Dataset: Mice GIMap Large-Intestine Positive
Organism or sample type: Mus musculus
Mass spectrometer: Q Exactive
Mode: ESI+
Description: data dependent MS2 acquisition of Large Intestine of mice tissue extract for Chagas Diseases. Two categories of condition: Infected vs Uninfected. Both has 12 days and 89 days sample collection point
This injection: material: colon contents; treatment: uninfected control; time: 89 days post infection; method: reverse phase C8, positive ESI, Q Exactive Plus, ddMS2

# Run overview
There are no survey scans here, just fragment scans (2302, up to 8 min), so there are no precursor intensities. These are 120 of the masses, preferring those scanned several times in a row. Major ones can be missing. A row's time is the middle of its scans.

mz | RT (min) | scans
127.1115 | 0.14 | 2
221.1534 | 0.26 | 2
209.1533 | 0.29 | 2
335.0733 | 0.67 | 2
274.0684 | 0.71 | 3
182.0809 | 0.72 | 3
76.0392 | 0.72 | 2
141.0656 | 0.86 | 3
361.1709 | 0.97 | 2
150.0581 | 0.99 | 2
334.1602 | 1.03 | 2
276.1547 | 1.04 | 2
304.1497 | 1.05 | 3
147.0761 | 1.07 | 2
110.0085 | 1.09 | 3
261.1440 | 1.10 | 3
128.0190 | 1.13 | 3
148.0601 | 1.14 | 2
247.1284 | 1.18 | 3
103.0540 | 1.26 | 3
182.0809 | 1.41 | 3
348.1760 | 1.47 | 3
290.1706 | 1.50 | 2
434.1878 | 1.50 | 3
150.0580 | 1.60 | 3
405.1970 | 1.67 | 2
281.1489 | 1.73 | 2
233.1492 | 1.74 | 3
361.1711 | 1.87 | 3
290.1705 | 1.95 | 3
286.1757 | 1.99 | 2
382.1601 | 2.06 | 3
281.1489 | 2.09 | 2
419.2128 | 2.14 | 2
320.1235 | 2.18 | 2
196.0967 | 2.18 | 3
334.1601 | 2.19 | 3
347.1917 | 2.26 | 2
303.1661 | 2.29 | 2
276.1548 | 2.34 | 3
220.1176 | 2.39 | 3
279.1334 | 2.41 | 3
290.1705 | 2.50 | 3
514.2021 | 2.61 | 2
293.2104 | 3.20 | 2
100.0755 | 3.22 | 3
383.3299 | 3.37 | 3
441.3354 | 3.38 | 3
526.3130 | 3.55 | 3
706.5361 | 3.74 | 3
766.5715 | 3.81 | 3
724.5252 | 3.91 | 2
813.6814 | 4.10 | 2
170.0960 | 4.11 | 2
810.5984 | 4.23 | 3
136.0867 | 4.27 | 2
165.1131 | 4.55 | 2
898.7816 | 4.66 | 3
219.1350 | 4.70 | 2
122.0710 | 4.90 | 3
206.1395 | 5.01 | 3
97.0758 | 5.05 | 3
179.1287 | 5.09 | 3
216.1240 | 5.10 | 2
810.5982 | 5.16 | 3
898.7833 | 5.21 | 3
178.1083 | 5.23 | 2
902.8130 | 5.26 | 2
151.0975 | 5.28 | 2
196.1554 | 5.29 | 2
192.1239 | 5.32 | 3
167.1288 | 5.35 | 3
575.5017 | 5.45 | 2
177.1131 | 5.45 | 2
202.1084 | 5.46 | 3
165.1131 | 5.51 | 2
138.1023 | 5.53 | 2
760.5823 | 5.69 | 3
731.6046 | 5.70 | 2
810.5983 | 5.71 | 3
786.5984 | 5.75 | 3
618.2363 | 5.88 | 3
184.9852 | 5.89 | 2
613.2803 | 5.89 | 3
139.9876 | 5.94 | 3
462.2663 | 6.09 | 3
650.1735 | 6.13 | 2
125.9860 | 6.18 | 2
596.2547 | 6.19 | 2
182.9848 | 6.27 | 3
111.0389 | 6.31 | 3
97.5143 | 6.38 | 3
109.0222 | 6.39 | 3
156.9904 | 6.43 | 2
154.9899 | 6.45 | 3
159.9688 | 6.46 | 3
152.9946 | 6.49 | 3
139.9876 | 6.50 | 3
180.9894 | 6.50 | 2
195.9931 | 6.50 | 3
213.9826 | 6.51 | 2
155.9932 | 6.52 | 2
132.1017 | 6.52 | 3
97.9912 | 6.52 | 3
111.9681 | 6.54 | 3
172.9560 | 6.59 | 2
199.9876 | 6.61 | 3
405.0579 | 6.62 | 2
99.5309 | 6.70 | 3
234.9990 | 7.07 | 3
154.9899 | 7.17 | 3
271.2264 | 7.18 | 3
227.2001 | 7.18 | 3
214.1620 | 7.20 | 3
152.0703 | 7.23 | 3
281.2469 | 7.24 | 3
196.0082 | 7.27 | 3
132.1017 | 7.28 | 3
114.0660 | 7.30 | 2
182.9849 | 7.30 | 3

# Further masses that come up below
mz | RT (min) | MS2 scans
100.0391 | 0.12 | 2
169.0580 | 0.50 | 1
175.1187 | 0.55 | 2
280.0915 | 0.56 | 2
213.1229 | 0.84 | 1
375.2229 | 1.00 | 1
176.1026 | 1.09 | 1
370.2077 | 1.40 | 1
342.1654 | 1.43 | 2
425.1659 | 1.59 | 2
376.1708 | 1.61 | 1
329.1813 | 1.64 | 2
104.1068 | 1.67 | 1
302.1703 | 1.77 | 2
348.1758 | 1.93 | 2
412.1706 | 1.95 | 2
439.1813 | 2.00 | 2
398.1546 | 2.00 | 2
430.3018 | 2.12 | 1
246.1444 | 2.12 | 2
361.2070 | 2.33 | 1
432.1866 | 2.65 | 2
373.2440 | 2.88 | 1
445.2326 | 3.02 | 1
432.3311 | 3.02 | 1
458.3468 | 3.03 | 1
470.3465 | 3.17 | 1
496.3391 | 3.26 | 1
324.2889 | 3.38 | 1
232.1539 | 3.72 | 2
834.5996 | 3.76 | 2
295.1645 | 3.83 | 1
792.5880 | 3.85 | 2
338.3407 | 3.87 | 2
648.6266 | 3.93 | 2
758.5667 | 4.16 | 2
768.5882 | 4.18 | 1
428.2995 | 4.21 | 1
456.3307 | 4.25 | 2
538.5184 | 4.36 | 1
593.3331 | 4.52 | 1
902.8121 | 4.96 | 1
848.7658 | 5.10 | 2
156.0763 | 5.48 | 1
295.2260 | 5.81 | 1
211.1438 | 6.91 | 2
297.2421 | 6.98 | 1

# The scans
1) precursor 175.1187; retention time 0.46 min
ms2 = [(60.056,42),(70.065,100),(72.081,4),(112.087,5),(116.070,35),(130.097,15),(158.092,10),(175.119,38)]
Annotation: Arginine, C6H14N4O2, [M+H]+, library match (level 2). SMILES N=C(N)NCCCC(N)C(=O)O.
Peak formulas, by exact mass: 70.065: C4H8N+; 72.081: C4H10N+; 112.087: C5H10N3+; 116.070: C5H10NO2+ (piece *CCCC(N)C(=O)O); 130.097: C5H12N3O+; 158.092: C6H12N3O2+; 175.119: C6H15N4O2+ precursor

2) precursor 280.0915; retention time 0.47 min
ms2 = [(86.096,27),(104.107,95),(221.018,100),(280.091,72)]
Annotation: [M+Na]+ of Glycero-3-phosphocholine (C8H20NO6P); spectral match. C[N+](C)(C)CCOP(=O)([O-])OCC(O)CO.
Peak formulas, by exact mass: 86.096: C5H12N+; 104.107: C5H14NO+ choline; 221.018: C5H11NaO6P+ (piece *CCOP(=O)([O-])OCC(O)CO); 280.091: C8H20NNaO6P+ precursor

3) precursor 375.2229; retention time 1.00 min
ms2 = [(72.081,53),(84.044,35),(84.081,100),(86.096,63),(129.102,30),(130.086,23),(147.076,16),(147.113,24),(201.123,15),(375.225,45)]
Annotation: Tentatively glutamylvalyllysine, CC(C)C(NC(=O)C(N)CCC(=O)O)C(=O)NC(CCCCN)C(=O)O or a related isomer (C16H30N4O6, [M+H]+). (p = 0.55).
Peak formulas, by exact mass: 72.081: C4H10N+; 84.044: C4H6NO+; 84.081: C5H10N+; 86.096: C5H12N+; 129.102: C6H13N2O+; 130.086: C6H12NO2+; 147.076: C5H11N2O3+; 147.113: C6H15N2O2+; 201.123: C9H17N2O3+; 375.225: C16H31N4O6+ precursor

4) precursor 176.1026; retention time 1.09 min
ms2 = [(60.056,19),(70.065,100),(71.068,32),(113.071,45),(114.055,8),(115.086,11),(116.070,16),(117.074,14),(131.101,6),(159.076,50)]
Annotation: Citrulline, C6H13N3O3, [M+H]+, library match (level 2). SMILES C(N)(CCCNC(N)=O)C(=O)O.
Peak formulas, by exact mass: 70.065: C4H8N+; 113.071: C5H9N2O+; 114.055: C5H8NO2+; 115.086: C5H11N2O+; 116.070: C5H10NO2+ (piece *CCCC(N)C(=O)O); 159.076: C6H11N2O3+

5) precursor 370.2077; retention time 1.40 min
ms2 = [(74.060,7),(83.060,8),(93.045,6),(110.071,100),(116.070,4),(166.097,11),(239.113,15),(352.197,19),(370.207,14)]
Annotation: Tentatively CC(C)CC(N)C(=O)NC(C(=O)NC(Cc1cnc[nH]1)C(=O)O)C(C)O or a related isomer (C16H27N5O5, [M+H]+). (p = 0.51).
Peak formulas, by exact mass: 74.060: C3H8NO+; 83.060: C4H7N2+; 93.045: C5H5N2+; 110.071: C5H8N3+; 116.070: C5H10NO2+; 166.097: C8H12N3O+; 239.113: C10H15N4O3+; 352.197: C16H26N5O4+; 370.207: C16H28N5O5+ precursor

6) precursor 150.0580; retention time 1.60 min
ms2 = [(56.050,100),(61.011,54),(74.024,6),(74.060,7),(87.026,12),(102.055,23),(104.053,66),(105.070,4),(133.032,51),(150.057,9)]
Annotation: Neutral formula C5H11NO2S ([M+H]+); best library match Methionine, SMILES CSCCC(N)C(=O)O.
Peak formulas, by exact mass: 56.050: C3H6N+; 61.011: C2H5S+; 74.024: C2H4NO2+; 74.060: C3H8NO+; 87.026: C4H7S+; 102.055: C4H8NO2+; 104.053: C4H10NS+; 133.032: C5H9O2S+; 150.057: C5H12NO2S+ precursor

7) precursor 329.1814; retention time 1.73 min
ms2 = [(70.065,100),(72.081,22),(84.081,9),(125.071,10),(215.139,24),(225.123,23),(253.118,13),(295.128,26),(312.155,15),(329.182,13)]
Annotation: [M+H]+ of C14H24N4O5; probably Asn-Pro-Val, CC(C)C(NC(=O)C1CCCN1C(=O)C(N)CC(N)=O)C(=O)O or a near isomer. (p = 0.70).
Peak formulas, by exact mass: 70.065: C4H8N+; 72.081: C4H10N+; 84.081: C5H10N+; 125.071: C6H9N2O+; 215.139: C10H19N2O3+; 225.123: C11H17N2O3+; 253.118: C12H17N2O4+; 312.155: C14H22N3O5+; 329.182: C14H25N4O5+ precursor

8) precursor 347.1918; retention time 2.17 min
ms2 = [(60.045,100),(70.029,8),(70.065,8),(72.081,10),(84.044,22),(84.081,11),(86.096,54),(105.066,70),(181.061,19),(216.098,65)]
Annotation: Tentatively Ser-Gln-Ile, CCC(C)C(NC(=O)C(CCC(N)=O)NC(=O)C(N)CO)C(=O)O or a related isomer (C14H26N4O6, [M+H]+). (p = 0.52).
Ranked candidates for C14H26N4O6 [M+H]+: Ser-Gln-Ile, CCC(C)C(NC(=O)C(CCC(N)=O)NC(=O)C(N)CO)C(=O)O, p=13%; Ser-Gln-Leu, CC(C)CC(NC(=O)C(CCC(N)=O)NC(=O)C(N)CO)C(=O)O, p=10%; other, p=77%
Peak formulas, by exact mass: 60.045: C2H6NO+; 70.029: C3H4NO+; 70.065: C4H8N+; 72.081: C4H10N+; 84.044: C4H6NO+; 84.081: C5H10N+; 86.096: C5H12N+; 105.066: C3H9N2O2+; 181.061: C8H9N2O3+; 216.098: C8H14N3O4+

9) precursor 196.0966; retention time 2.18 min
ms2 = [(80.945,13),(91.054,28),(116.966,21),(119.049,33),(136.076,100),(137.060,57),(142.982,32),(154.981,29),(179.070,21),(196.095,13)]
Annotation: [M+H]+ of C10H13NO3. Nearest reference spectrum Tyrosine methyl ester, COC(=O)C(N)Cc1ccc(O)cc1; the fit is partial, so an isomer is as likely.
Peak formulas, by exact mass: 91.054: C7H7+; 119.049: C8H7O+; 136.076: C8H10NO+; 137.060: C8H9O2+; 179.070: C10H11O3+; 196.095: C10H14NO3+ precursor

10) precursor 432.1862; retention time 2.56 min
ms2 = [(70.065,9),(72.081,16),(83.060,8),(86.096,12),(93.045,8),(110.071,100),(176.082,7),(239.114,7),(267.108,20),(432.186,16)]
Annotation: Tentatively NC(Cc1cnc[nH]1)C(=O)NC(CCC(=O)O)C(=O)NC(Cc1ccccc1)C(=O)O or a related isomer (C20H25N5O6, [M+H]+). (p = 0.53). Likely class: Polypeptides.
Ranked candidates for C20H25N5O6 [M+H]+: NC(Cc1cnc[nH]1)C(=O)NC(CCC(=O)O)C(=O)NC(Cc1ccccc1)C(=O)O, p=43%; other, p=57%
Peak formulas, by exact mass: 70.065: C4H8N+; 72.081: C4H10N+; 83.060: C4H7N2+; 86.096: C5H12N+; 93.045: C5H5N2+; 110.071: C5H8N3+; 176.082: C9H10N3O+; 239.114: C10H15N4O3+; 267.108: C11H15N4O4+; 432.186: C20H26N5O6+ precursor

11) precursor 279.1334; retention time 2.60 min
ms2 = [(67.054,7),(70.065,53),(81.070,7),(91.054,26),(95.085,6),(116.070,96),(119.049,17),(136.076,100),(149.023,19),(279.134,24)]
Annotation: C14H18N2O4, seen as [M+H]+. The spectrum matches tyrosyl-proline, NC(Cc1ccc(O)cc1)C(=O)N1CCCC1C(=O)O (MSI level 2).
Peak formulas, by exact mass: 70.065: C4H8N+ pyrrolinium (proline/pyrrolidine immonium); 91.054: C7H7+ benzyl/tropylium; 116.070: C5H10NO2+ (piece *N1CCCC1C(=O)O); 119.049: C8H7O+; 136.076: C8H10NO+ tyrosine immonium; 149.023: C8H5O3+; 279.134: C14H19N2O4+ precursor

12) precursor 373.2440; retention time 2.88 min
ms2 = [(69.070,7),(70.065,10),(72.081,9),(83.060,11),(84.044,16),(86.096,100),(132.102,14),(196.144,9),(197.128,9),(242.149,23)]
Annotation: Tentatively Gln-Leu-Ile, CCC(C)C(NC(=O)C(CC(C)C)NC(=O)C(N)CCC(N)=O)C(=O)O or a related isomer (C17H32N4O5, [M+H]+). (p = 0.51).
Peak formulas, by exact mass: 69.070: C5H9+; 70.065: C4H8N+; 72.081: C4H10N+; 83.060: C4H7N2+; 84.044: C4H6NO+; 86.096: C5H12N+; 132.102: C6H14NO2+; 196.144: C10H18N3O+; 197.128: C10H17N2O2+; 242.149: C11H20N3O3+

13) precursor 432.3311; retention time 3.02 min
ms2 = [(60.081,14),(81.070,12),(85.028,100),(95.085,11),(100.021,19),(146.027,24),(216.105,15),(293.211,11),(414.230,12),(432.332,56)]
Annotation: [M+H]+ of CAR 16:0;O2, C23H45NO6 (rule-based lipid annotation).
Peak formulas, by exact mass: 60.081: C3H10N+; 81.070: C6H9+; 85.028: C4H5O2+; 95.085: C7H11+; 432.332: C23H46NO6+ precursor

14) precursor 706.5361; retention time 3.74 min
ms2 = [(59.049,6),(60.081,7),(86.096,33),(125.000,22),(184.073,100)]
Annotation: Fragments are those of a phosphatidylcholine. Mass fits PC 30:0, C38H76NO8P, as [M+H]+. Sum composition; the individual chains are not resolved.
Peak formulas, by exact mass: 59.049: C3H7O+; 60.081: C3H10N+; 86.096: C5H12N+; 125.000: C2H6O4P+; 184.073: C5H15NO4P+

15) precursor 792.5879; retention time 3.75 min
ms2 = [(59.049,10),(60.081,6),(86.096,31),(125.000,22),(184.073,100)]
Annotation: Lipid: PC O-38:6 (C46H82NO7P, [M+H]+). Sum composition; the individual chains are not resolved.
Peak formulas, by exact mass: 59.049: C3H7O+; 60.081: C3H10N+; 86.096: C5H12N+; 125.000: C2H6O4P+; 184.073: C5H15NO4P+

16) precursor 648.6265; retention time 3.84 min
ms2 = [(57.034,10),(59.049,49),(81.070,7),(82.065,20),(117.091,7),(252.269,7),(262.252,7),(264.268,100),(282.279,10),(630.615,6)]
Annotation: Lipid: Cer 18:1;O2/24:1 (C42H81NO3, [M+H]+).
Peak formulas, by exact mass: 57.034: C3H5O+; 59.049: C3H7O+; 81.070: C6H9+; 82.065: C5H8N+; 117.091: C6H13O2+; 252.269: C17H34N+; 262.252: C18H32N+; 264.268: C18H34N+; 282.279: C18H36NO+

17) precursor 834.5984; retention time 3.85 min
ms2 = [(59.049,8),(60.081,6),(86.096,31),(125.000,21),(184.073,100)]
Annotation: Level 3: PC 40:6 | C48H84NO8P | [M+H]+. Only the total of carbons and double bonds is known.
Peak formulas, by exact mass: 59.049: C3H7O+; 60.081: C3H10N+; 86.096: C5H12N+; 125.000: C2H6O4P+; 184.073: C5H15NO4P+

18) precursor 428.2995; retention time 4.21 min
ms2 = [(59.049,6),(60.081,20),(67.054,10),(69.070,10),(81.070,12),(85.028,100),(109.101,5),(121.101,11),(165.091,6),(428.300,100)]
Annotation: Lipid: CAR 16:2;O2 (C23H41NO6, [M+H]+).
Peak formulas, by exact mass: 59.049: C3H7O+; 60.081: C3H10N+; 67.054: C5H7+; 69.070: C5H9+; 81.070: C6H9+; 85.028: C4H5O2+; 109.101: C8H13+; 121.101: C9H13+; 165.091: C10H13O2+; 428.300: C23H42NO6+ precursor

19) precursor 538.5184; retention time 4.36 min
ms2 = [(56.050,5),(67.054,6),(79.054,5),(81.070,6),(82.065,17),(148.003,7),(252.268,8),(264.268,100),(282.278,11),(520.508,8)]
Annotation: Fragments are those of a ceramide. Mass fits Cer 18:1;O2/16:0, C34H67NO3, as [M+H]+.
Peak formulas, by exact mass: 56.050: C3H6N+; 67.054: C5H7+; 79.054: C6H7+; 81.070: C6H9+; 82.065: C5H8N+; 252.268: C17H34N+; 264.268: C18H34N+; 282.278: C18H36NO+; 520.508: C34H66NO2+

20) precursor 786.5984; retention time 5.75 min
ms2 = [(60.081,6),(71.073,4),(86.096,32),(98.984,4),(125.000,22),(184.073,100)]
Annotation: Lipid: PC 36:2 (C44H84NO8P, [M+H]+). Sum composition; the individual chains are not resolved.
Peak formulas, by exact mass: 60.081: C3H10N+; 86.096: C5H12N+; 98.984: H4O4P+; 125.000: C2H6O4P+; 184.073: C5H15NO4P+

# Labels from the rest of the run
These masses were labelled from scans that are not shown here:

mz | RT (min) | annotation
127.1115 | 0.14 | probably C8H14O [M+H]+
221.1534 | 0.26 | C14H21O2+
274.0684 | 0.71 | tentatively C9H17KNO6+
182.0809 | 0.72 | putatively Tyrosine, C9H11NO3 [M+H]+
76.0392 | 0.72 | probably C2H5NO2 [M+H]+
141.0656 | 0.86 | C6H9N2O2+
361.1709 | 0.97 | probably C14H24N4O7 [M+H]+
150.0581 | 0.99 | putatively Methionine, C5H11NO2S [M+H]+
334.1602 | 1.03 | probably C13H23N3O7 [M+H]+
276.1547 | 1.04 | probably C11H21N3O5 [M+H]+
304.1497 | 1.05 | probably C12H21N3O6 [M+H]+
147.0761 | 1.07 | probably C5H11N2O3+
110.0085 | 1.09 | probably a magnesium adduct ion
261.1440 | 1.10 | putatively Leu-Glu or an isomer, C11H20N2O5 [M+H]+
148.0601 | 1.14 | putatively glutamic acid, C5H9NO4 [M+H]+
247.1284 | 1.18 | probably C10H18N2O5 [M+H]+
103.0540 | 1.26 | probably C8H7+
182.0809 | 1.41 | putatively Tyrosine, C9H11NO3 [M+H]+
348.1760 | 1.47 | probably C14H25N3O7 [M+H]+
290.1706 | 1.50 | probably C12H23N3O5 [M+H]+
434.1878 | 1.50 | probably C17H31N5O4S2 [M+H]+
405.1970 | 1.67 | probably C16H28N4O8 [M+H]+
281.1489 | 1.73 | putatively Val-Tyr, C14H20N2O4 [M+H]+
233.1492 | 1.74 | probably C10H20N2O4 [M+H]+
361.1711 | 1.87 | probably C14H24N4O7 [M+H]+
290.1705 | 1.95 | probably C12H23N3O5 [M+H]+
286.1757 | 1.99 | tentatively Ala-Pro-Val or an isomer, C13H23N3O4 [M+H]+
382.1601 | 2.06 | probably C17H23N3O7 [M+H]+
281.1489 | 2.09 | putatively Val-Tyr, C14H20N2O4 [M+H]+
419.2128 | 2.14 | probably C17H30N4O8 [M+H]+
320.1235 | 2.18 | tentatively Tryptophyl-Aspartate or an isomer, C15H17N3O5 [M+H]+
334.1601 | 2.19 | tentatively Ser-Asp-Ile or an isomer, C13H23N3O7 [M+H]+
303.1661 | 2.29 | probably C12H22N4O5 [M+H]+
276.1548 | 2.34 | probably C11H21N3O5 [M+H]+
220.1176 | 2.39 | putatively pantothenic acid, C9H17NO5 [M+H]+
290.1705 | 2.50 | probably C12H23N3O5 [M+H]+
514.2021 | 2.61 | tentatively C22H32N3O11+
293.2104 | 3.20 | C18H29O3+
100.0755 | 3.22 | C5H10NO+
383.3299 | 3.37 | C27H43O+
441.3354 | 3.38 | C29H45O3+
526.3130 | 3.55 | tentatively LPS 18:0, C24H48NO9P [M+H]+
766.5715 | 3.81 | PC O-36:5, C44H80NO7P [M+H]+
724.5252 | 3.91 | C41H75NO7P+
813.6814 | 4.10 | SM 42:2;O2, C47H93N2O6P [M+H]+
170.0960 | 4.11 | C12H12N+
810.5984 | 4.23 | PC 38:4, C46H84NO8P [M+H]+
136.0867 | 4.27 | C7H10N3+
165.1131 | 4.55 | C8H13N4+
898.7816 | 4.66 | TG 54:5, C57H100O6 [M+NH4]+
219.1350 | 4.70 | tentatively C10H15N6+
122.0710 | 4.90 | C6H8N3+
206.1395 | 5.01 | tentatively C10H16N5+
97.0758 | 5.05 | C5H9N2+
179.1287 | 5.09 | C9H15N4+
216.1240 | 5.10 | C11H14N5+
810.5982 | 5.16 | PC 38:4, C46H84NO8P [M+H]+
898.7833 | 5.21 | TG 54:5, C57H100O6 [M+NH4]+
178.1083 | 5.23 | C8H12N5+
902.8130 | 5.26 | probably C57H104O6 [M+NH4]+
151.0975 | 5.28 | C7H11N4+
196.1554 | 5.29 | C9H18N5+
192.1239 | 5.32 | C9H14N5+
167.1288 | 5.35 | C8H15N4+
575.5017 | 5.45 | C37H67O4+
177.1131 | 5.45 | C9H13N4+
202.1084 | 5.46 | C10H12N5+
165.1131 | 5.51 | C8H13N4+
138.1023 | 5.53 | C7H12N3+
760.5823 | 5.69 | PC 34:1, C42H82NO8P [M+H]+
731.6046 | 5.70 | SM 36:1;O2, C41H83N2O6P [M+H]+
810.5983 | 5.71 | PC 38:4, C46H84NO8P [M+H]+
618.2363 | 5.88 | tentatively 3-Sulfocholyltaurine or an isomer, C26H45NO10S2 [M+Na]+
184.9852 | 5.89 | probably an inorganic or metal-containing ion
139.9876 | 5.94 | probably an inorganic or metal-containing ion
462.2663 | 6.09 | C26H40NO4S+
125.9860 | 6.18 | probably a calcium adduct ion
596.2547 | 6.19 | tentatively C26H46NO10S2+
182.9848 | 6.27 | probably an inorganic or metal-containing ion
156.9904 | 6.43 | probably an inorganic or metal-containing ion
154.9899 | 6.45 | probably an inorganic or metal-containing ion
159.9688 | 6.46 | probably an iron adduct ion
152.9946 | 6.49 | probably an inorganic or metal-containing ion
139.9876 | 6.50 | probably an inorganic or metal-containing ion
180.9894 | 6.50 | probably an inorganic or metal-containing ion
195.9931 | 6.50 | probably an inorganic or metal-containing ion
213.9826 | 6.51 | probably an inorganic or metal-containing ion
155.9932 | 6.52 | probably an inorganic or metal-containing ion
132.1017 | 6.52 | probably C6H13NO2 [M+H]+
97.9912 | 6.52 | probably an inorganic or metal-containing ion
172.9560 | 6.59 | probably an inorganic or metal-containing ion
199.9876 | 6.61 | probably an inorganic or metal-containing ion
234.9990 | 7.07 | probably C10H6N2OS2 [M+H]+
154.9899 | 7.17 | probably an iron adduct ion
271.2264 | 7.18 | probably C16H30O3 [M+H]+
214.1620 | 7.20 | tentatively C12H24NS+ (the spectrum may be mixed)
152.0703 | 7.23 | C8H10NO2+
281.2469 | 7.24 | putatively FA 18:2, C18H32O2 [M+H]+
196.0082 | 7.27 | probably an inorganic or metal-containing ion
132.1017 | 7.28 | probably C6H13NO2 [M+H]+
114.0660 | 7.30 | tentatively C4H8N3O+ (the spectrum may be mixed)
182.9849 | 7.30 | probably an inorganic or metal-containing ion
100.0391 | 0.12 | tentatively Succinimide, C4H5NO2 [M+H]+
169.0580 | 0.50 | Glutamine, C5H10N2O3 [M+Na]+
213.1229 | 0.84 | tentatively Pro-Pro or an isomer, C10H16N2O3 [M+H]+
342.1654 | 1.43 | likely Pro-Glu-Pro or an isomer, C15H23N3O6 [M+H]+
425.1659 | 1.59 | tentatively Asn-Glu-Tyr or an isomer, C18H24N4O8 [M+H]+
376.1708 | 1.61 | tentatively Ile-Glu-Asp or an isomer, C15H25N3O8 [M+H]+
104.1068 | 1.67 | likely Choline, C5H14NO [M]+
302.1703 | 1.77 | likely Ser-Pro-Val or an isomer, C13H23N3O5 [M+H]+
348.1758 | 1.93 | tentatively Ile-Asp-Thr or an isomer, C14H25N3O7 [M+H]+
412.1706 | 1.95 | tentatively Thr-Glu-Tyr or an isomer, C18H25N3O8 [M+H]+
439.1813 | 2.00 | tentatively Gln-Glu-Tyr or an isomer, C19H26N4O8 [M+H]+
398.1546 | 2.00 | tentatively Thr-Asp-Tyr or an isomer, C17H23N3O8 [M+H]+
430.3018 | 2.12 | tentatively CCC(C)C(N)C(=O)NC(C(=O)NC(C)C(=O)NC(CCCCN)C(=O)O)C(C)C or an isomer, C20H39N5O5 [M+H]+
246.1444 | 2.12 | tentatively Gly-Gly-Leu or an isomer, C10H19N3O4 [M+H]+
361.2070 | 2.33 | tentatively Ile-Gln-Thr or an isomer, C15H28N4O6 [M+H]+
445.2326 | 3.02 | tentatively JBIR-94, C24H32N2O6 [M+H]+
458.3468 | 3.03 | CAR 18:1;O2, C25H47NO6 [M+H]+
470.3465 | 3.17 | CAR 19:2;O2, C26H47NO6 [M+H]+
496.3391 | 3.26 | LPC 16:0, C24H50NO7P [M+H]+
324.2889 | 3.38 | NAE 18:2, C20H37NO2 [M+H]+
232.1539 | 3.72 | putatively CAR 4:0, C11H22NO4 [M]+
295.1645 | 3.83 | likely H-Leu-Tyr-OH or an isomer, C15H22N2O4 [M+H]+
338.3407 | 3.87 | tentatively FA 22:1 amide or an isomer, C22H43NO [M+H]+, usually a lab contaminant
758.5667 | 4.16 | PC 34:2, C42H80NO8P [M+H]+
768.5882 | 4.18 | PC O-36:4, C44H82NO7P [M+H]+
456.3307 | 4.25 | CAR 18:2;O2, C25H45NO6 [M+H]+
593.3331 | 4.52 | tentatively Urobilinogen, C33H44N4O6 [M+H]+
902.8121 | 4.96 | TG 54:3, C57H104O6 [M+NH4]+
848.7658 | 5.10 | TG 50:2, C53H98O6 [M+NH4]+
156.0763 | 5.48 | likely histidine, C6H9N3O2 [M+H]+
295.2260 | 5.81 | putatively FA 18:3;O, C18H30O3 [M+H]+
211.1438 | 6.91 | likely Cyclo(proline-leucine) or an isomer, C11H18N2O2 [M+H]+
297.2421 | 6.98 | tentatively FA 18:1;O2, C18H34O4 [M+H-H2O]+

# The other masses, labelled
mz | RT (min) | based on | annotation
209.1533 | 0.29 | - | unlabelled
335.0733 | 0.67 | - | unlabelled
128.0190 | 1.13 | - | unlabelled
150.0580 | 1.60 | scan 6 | putatively Methionine, C5H11NO2S [M+H]+
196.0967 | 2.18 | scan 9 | tentatively Tyrosine methyl ester or an isomer, C10H13NO3 [M+H]+
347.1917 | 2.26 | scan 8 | tentatively Ser-Gln-Ile or an isomer, C14H26N4O6 [M+H]+
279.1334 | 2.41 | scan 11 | putatively tyrosyl-proline, C14H18N2O4 [M+H]+
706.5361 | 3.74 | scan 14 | PC 30:0, C38H76NO8P [M+H]+
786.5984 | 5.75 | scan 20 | PC 36:2, C44H84NO8P [M+H]+
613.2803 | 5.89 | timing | probably [M+NH4]+ of the molecule that gives 618.2363 (tentatively 3-Sulfocholyltaurine or an isomer)
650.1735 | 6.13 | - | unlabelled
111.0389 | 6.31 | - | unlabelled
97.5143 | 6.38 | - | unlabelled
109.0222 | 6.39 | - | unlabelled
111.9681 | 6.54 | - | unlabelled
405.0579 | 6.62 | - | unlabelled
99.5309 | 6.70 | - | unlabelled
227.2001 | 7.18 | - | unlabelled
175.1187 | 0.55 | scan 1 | putatively Arginine, C6H14N4O2 [M+H]+
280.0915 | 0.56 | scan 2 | putatively Glycero-3-phosphocholine, C8H20NO6P [M+Na]+
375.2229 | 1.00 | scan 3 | tentatively glutamylvalyllysine or an isomer, C16H30N4O6 [M+H]+
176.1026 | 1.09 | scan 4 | putatively Citrulline, C6H13N3O3 [M+H]+
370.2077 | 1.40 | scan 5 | tentatively CC(C)CC(N)C(=O)NC(C(=O)NC(Cc1cnc[nH]1)C(=O)O)C(C)O or an isomer, C16H27N5O5 [M+H]+
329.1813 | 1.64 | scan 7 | likely Asn-Pro-Val or an isomer, C14H24N4O5 [M+H]+
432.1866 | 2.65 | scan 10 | tentatively NC(Cc1cnc[nH]1)C(=O)NC(CCC(=O)O)C(=O)NC(Cc1ccccc1)C(=O)O or an isomer, C20H25N5O6 [M+H]+
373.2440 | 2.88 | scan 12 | tentatively Gln-Leu-Ile or an isomer, C17H32N4O5 [M+H]+
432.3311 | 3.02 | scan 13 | CAR 16:0;O2, C23H45NO6 [M+H]+
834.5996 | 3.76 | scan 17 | PC 40:6, C48H84NO8P [M+H]+
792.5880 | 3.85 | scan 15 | PC O-38:6, C46H82NO7P [M+H]+
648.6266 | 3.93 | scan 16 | Cer 18:1;O2/24:1, C42H81NO3 [M+H]+
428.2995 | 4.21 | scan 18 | CAR 16:2;O2, C23H41NO6 [M+H]+
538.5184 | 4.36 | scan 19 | Cer 18:1;O2/16:0, C34H67NO3 [M+H]+

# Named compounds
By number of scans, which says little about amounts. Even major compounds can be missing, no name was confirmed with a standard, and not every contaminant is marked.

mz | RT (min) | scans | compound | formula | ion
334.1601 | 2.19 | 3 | tentatively Ser-Asp-Ile or an isomer | C13H23N3O7 | [M+H]+
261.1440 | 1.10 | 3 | putatively Leu-Glu or an isomer | C11H20N2O5 | [M+H]+
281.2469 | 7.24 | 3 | putatively FA 18:2 | C18H32O2 | [M+H]+
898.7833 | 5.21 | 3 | TG 54:5 | C57H100O6 | [M+NH4]+
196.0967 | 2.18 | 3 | tentatively Tyrosine methyl ester or an isomer | C10H13NO3 | [M+H]+
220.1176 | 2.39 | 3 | putatively pantothenic acid | C9H17NO5 | [M+H]+
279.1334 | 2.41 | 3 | putatively tyrosyl-proline | C14H18N2O4 | [M+H]+
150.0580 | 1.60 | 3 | putatively Methionine | C5H11NO2S | [M+H]+
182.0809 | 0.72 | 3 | putatively Tyrosine | C9H11NO3 | [M+H]+
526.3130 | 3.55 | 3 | tentatively LPS 18:0 | C24H48NO9P | [M+H]+
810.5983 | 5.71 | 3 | PC 38:4 | C46H84NO8P | [M+H]+
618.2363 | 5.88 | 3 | tentatively 3-Sulfocholyltaurine or an isomer | C26H45NO10S2 | [M+Na]+
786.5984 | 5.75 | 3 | PC 36:2 | C44H84NO8P | [M+H]+
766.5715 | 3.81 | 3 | PC O-36:5 | C44H80NO7P | [M+H]+
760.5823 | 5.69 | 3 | PC 34:1 | C42H82NO8P | [M+H]+
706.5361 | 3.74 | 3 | PC 30:0 | C38H76NO8P | [M+H]+
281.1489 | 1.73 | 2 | putatively Val-Tyr | C14H20N2O4 | [M+H]+
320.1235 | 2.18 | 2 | tentatively Tryptophyl-Aspartate or an isomer | C15H17N3O5 | [M+H]+
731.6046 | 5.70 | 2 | SM 36:1;O2 | C41H83N2O6P | [M+H]+
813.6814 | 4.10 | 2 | SM 42:2;O2 | C47H93N2O6P | [M+H]+
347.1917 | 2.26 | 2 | tentatively Ser-Gln-Ile or an isomer | C14H26N4O6 | [M+H]+
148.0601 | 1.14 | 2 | putatively glutamic acid | C5H9NO4 | [M+H]+
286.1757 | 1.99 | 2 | tentatively Ala-Pro-Val or an isomer | C13H23N3O4 | [M+H]+
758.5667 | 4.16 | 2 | PC 34:2 | C42H80NO8P | [M+H]+
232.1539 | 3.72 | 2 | putatively CAR 4:0 | C11H22NO4 | [M]+
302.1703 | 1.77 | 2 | likely Ser-Pro-Val or an isomer | C13H23N3O5 | [M+H]+
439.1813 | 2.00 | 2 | tentatively Gln-Glu-Tyr or an isomer | C19H26N4O8 | [M+H]+
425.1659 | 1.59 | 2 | tentatively Asn-Glu-Tyr or an isomer | C18H24N4O8 | [M+H]+
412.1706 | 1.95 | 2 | tentatively Thr-Glu-Tyr or an isomer | C18H25N3O8 | [M+H]+
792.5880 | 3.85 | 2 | PC O-38:6 | C46H82NO7P | [M+H]+
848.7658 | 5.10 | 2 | TG 50:2 | C53H98O6 | [M+NH4]+
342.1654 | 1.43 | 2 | likely Pro-Glu-Pro or an isomer | C15H23N3O6 | [M+H]+
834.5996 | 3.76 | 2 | PC 40:6 | C48H84NO8P | [M+H]+
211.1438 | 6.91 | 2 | likely Cyclo(proline-leucine) or an isomer | C11H18N2O2 | [M+H]+
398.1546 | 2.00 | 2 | tentatively Thr-Asp-Tyr or an isomer | C17H23N3O8 | [M+H]+
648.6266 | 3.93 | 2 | Cer 18:1;O2/24:1 | C42H81NO3 | [M+H]+
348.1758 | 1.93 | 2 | tentatively Ile-Asp-Thr or an isomer | C14H25N3O7 | [M+H]+
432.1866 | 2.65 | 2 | tentatively NC(Cc1cnc[nH]1)C(=O)NC(CCC(=O)O)C(=O)NC(Cc1ccccc1)C(=O)O or an isomer | C20H25N5O6 | [M+H]+
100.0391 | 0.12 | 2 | tentatively Succinimide | C4H5NO2 | [M+H]+
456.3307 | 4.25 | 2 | CAR 18:2;O2 | C25H45NO6 | [M+H]+
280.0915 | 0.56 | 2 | putatively Glycero-3-phosphocholine | C8H20NO6P | [M+Na]+
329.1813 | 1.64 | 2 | likely Asn-Pro-Val or an isomer | C14H24N4O5 | [M+H]+
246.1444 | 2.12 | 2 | tentatively Gly-Gly-Leu or an isomer | C10H19N3O4 | [M+H]+
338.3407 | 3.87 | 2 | tentatively FA 22:1 amide or an isomer, usually a lab contaminant | C22H43NO | [M+H]+
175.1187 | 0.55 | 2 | putatively Arginine | C6H14N4O2 | [M+H]+
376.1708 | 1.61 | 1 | tentatively Ile-Glu-Asp or an isomer | C15H25N3O8 | [M+H]+
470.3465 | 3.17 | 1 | CAR 19:2;O2 | C26H47NO6 | [M+H]+
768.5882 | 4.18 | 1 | PC O-36:4 | C44H82NO7P | [M+H]+
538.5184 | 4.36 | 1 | Cer 18:1;O2/16:0 | C34H67NO3 | [M+H]+
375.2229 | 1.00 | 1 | tentatively glutamylvalyllysine or an isomer | C16H30N4O6 | [M+H]+
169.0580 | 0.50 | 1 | Glutamine | C5H10N2O3 | [M+Na]+
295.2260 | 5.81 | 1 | putatively FA 18:3;O | C18H30O3 | [M+H]+
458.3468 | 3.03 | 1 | CAR 18:1;O2 | C25H47NO6 | [M+H]+
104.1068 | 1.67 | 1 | likely Choline | C5H14NO | [M]+
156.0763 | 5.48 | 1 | likely histidine | C6H9N3O2 | [M+H]+
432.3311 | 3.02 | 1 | CAR 16:0;O2 | C23H45NO6 | [M+H]+
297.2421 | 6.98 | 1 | tentatively FA 18:1;O2 | C18H34O4 | [M+H-H2O]+
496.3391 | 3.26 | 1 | LPC 16:0 | C24H50NO7P | [M+H]+
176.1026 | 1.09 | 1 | putatively Citrulline | C6H13N3O3 | [M+H]+
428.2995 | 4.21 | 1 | CAR 16:2;O2 | C23H41NO6 | [M+H]+
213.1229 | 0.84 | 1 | tentatively Pro-Pro or an isomer | C10H16N2O3 | [M+H]+
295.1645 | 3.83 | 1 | likely H-Leu-Tyr-OH or an isomer | C15H22N2O4 | [M+H]+
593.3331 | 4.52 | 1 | tentatively Urobilinogen | C33H44N4O6 | [M+H]+
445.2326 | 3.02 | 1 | tentatively JBIR-94 | C24H32N2O6 | [M+H]+
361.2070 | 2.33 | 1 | tentatively Ile-Gln-Thr or an isomer | C15H28N4O6 | [M+H]+
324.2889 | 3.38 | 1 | NAE 18:2 | C20H37NO2 | [M+H]+
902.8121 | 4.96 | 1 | TG 54:3 | C57H104O6 | [M+NH4]+
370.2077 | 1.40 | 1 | tentatively CC(C)CC(N)C(=O)NC(C(=O)NC(Cc1cnc[nH]1)C(=O)O)C(C)O or an isomer | C16H27N5O5 | [M+H]+
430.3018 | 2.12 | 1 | tentatively CCC(C)C(N)C(=O)NC(C(=O)NC(C)C(=O)NC(CCCCN)C(=O)O)C(C)C or an isomer | C20H39N5O5 | [M+H]+
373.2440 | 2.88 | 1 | tentatively Gln-Leu-Ile or an isomer | C17H32N4O5 | [M+H]+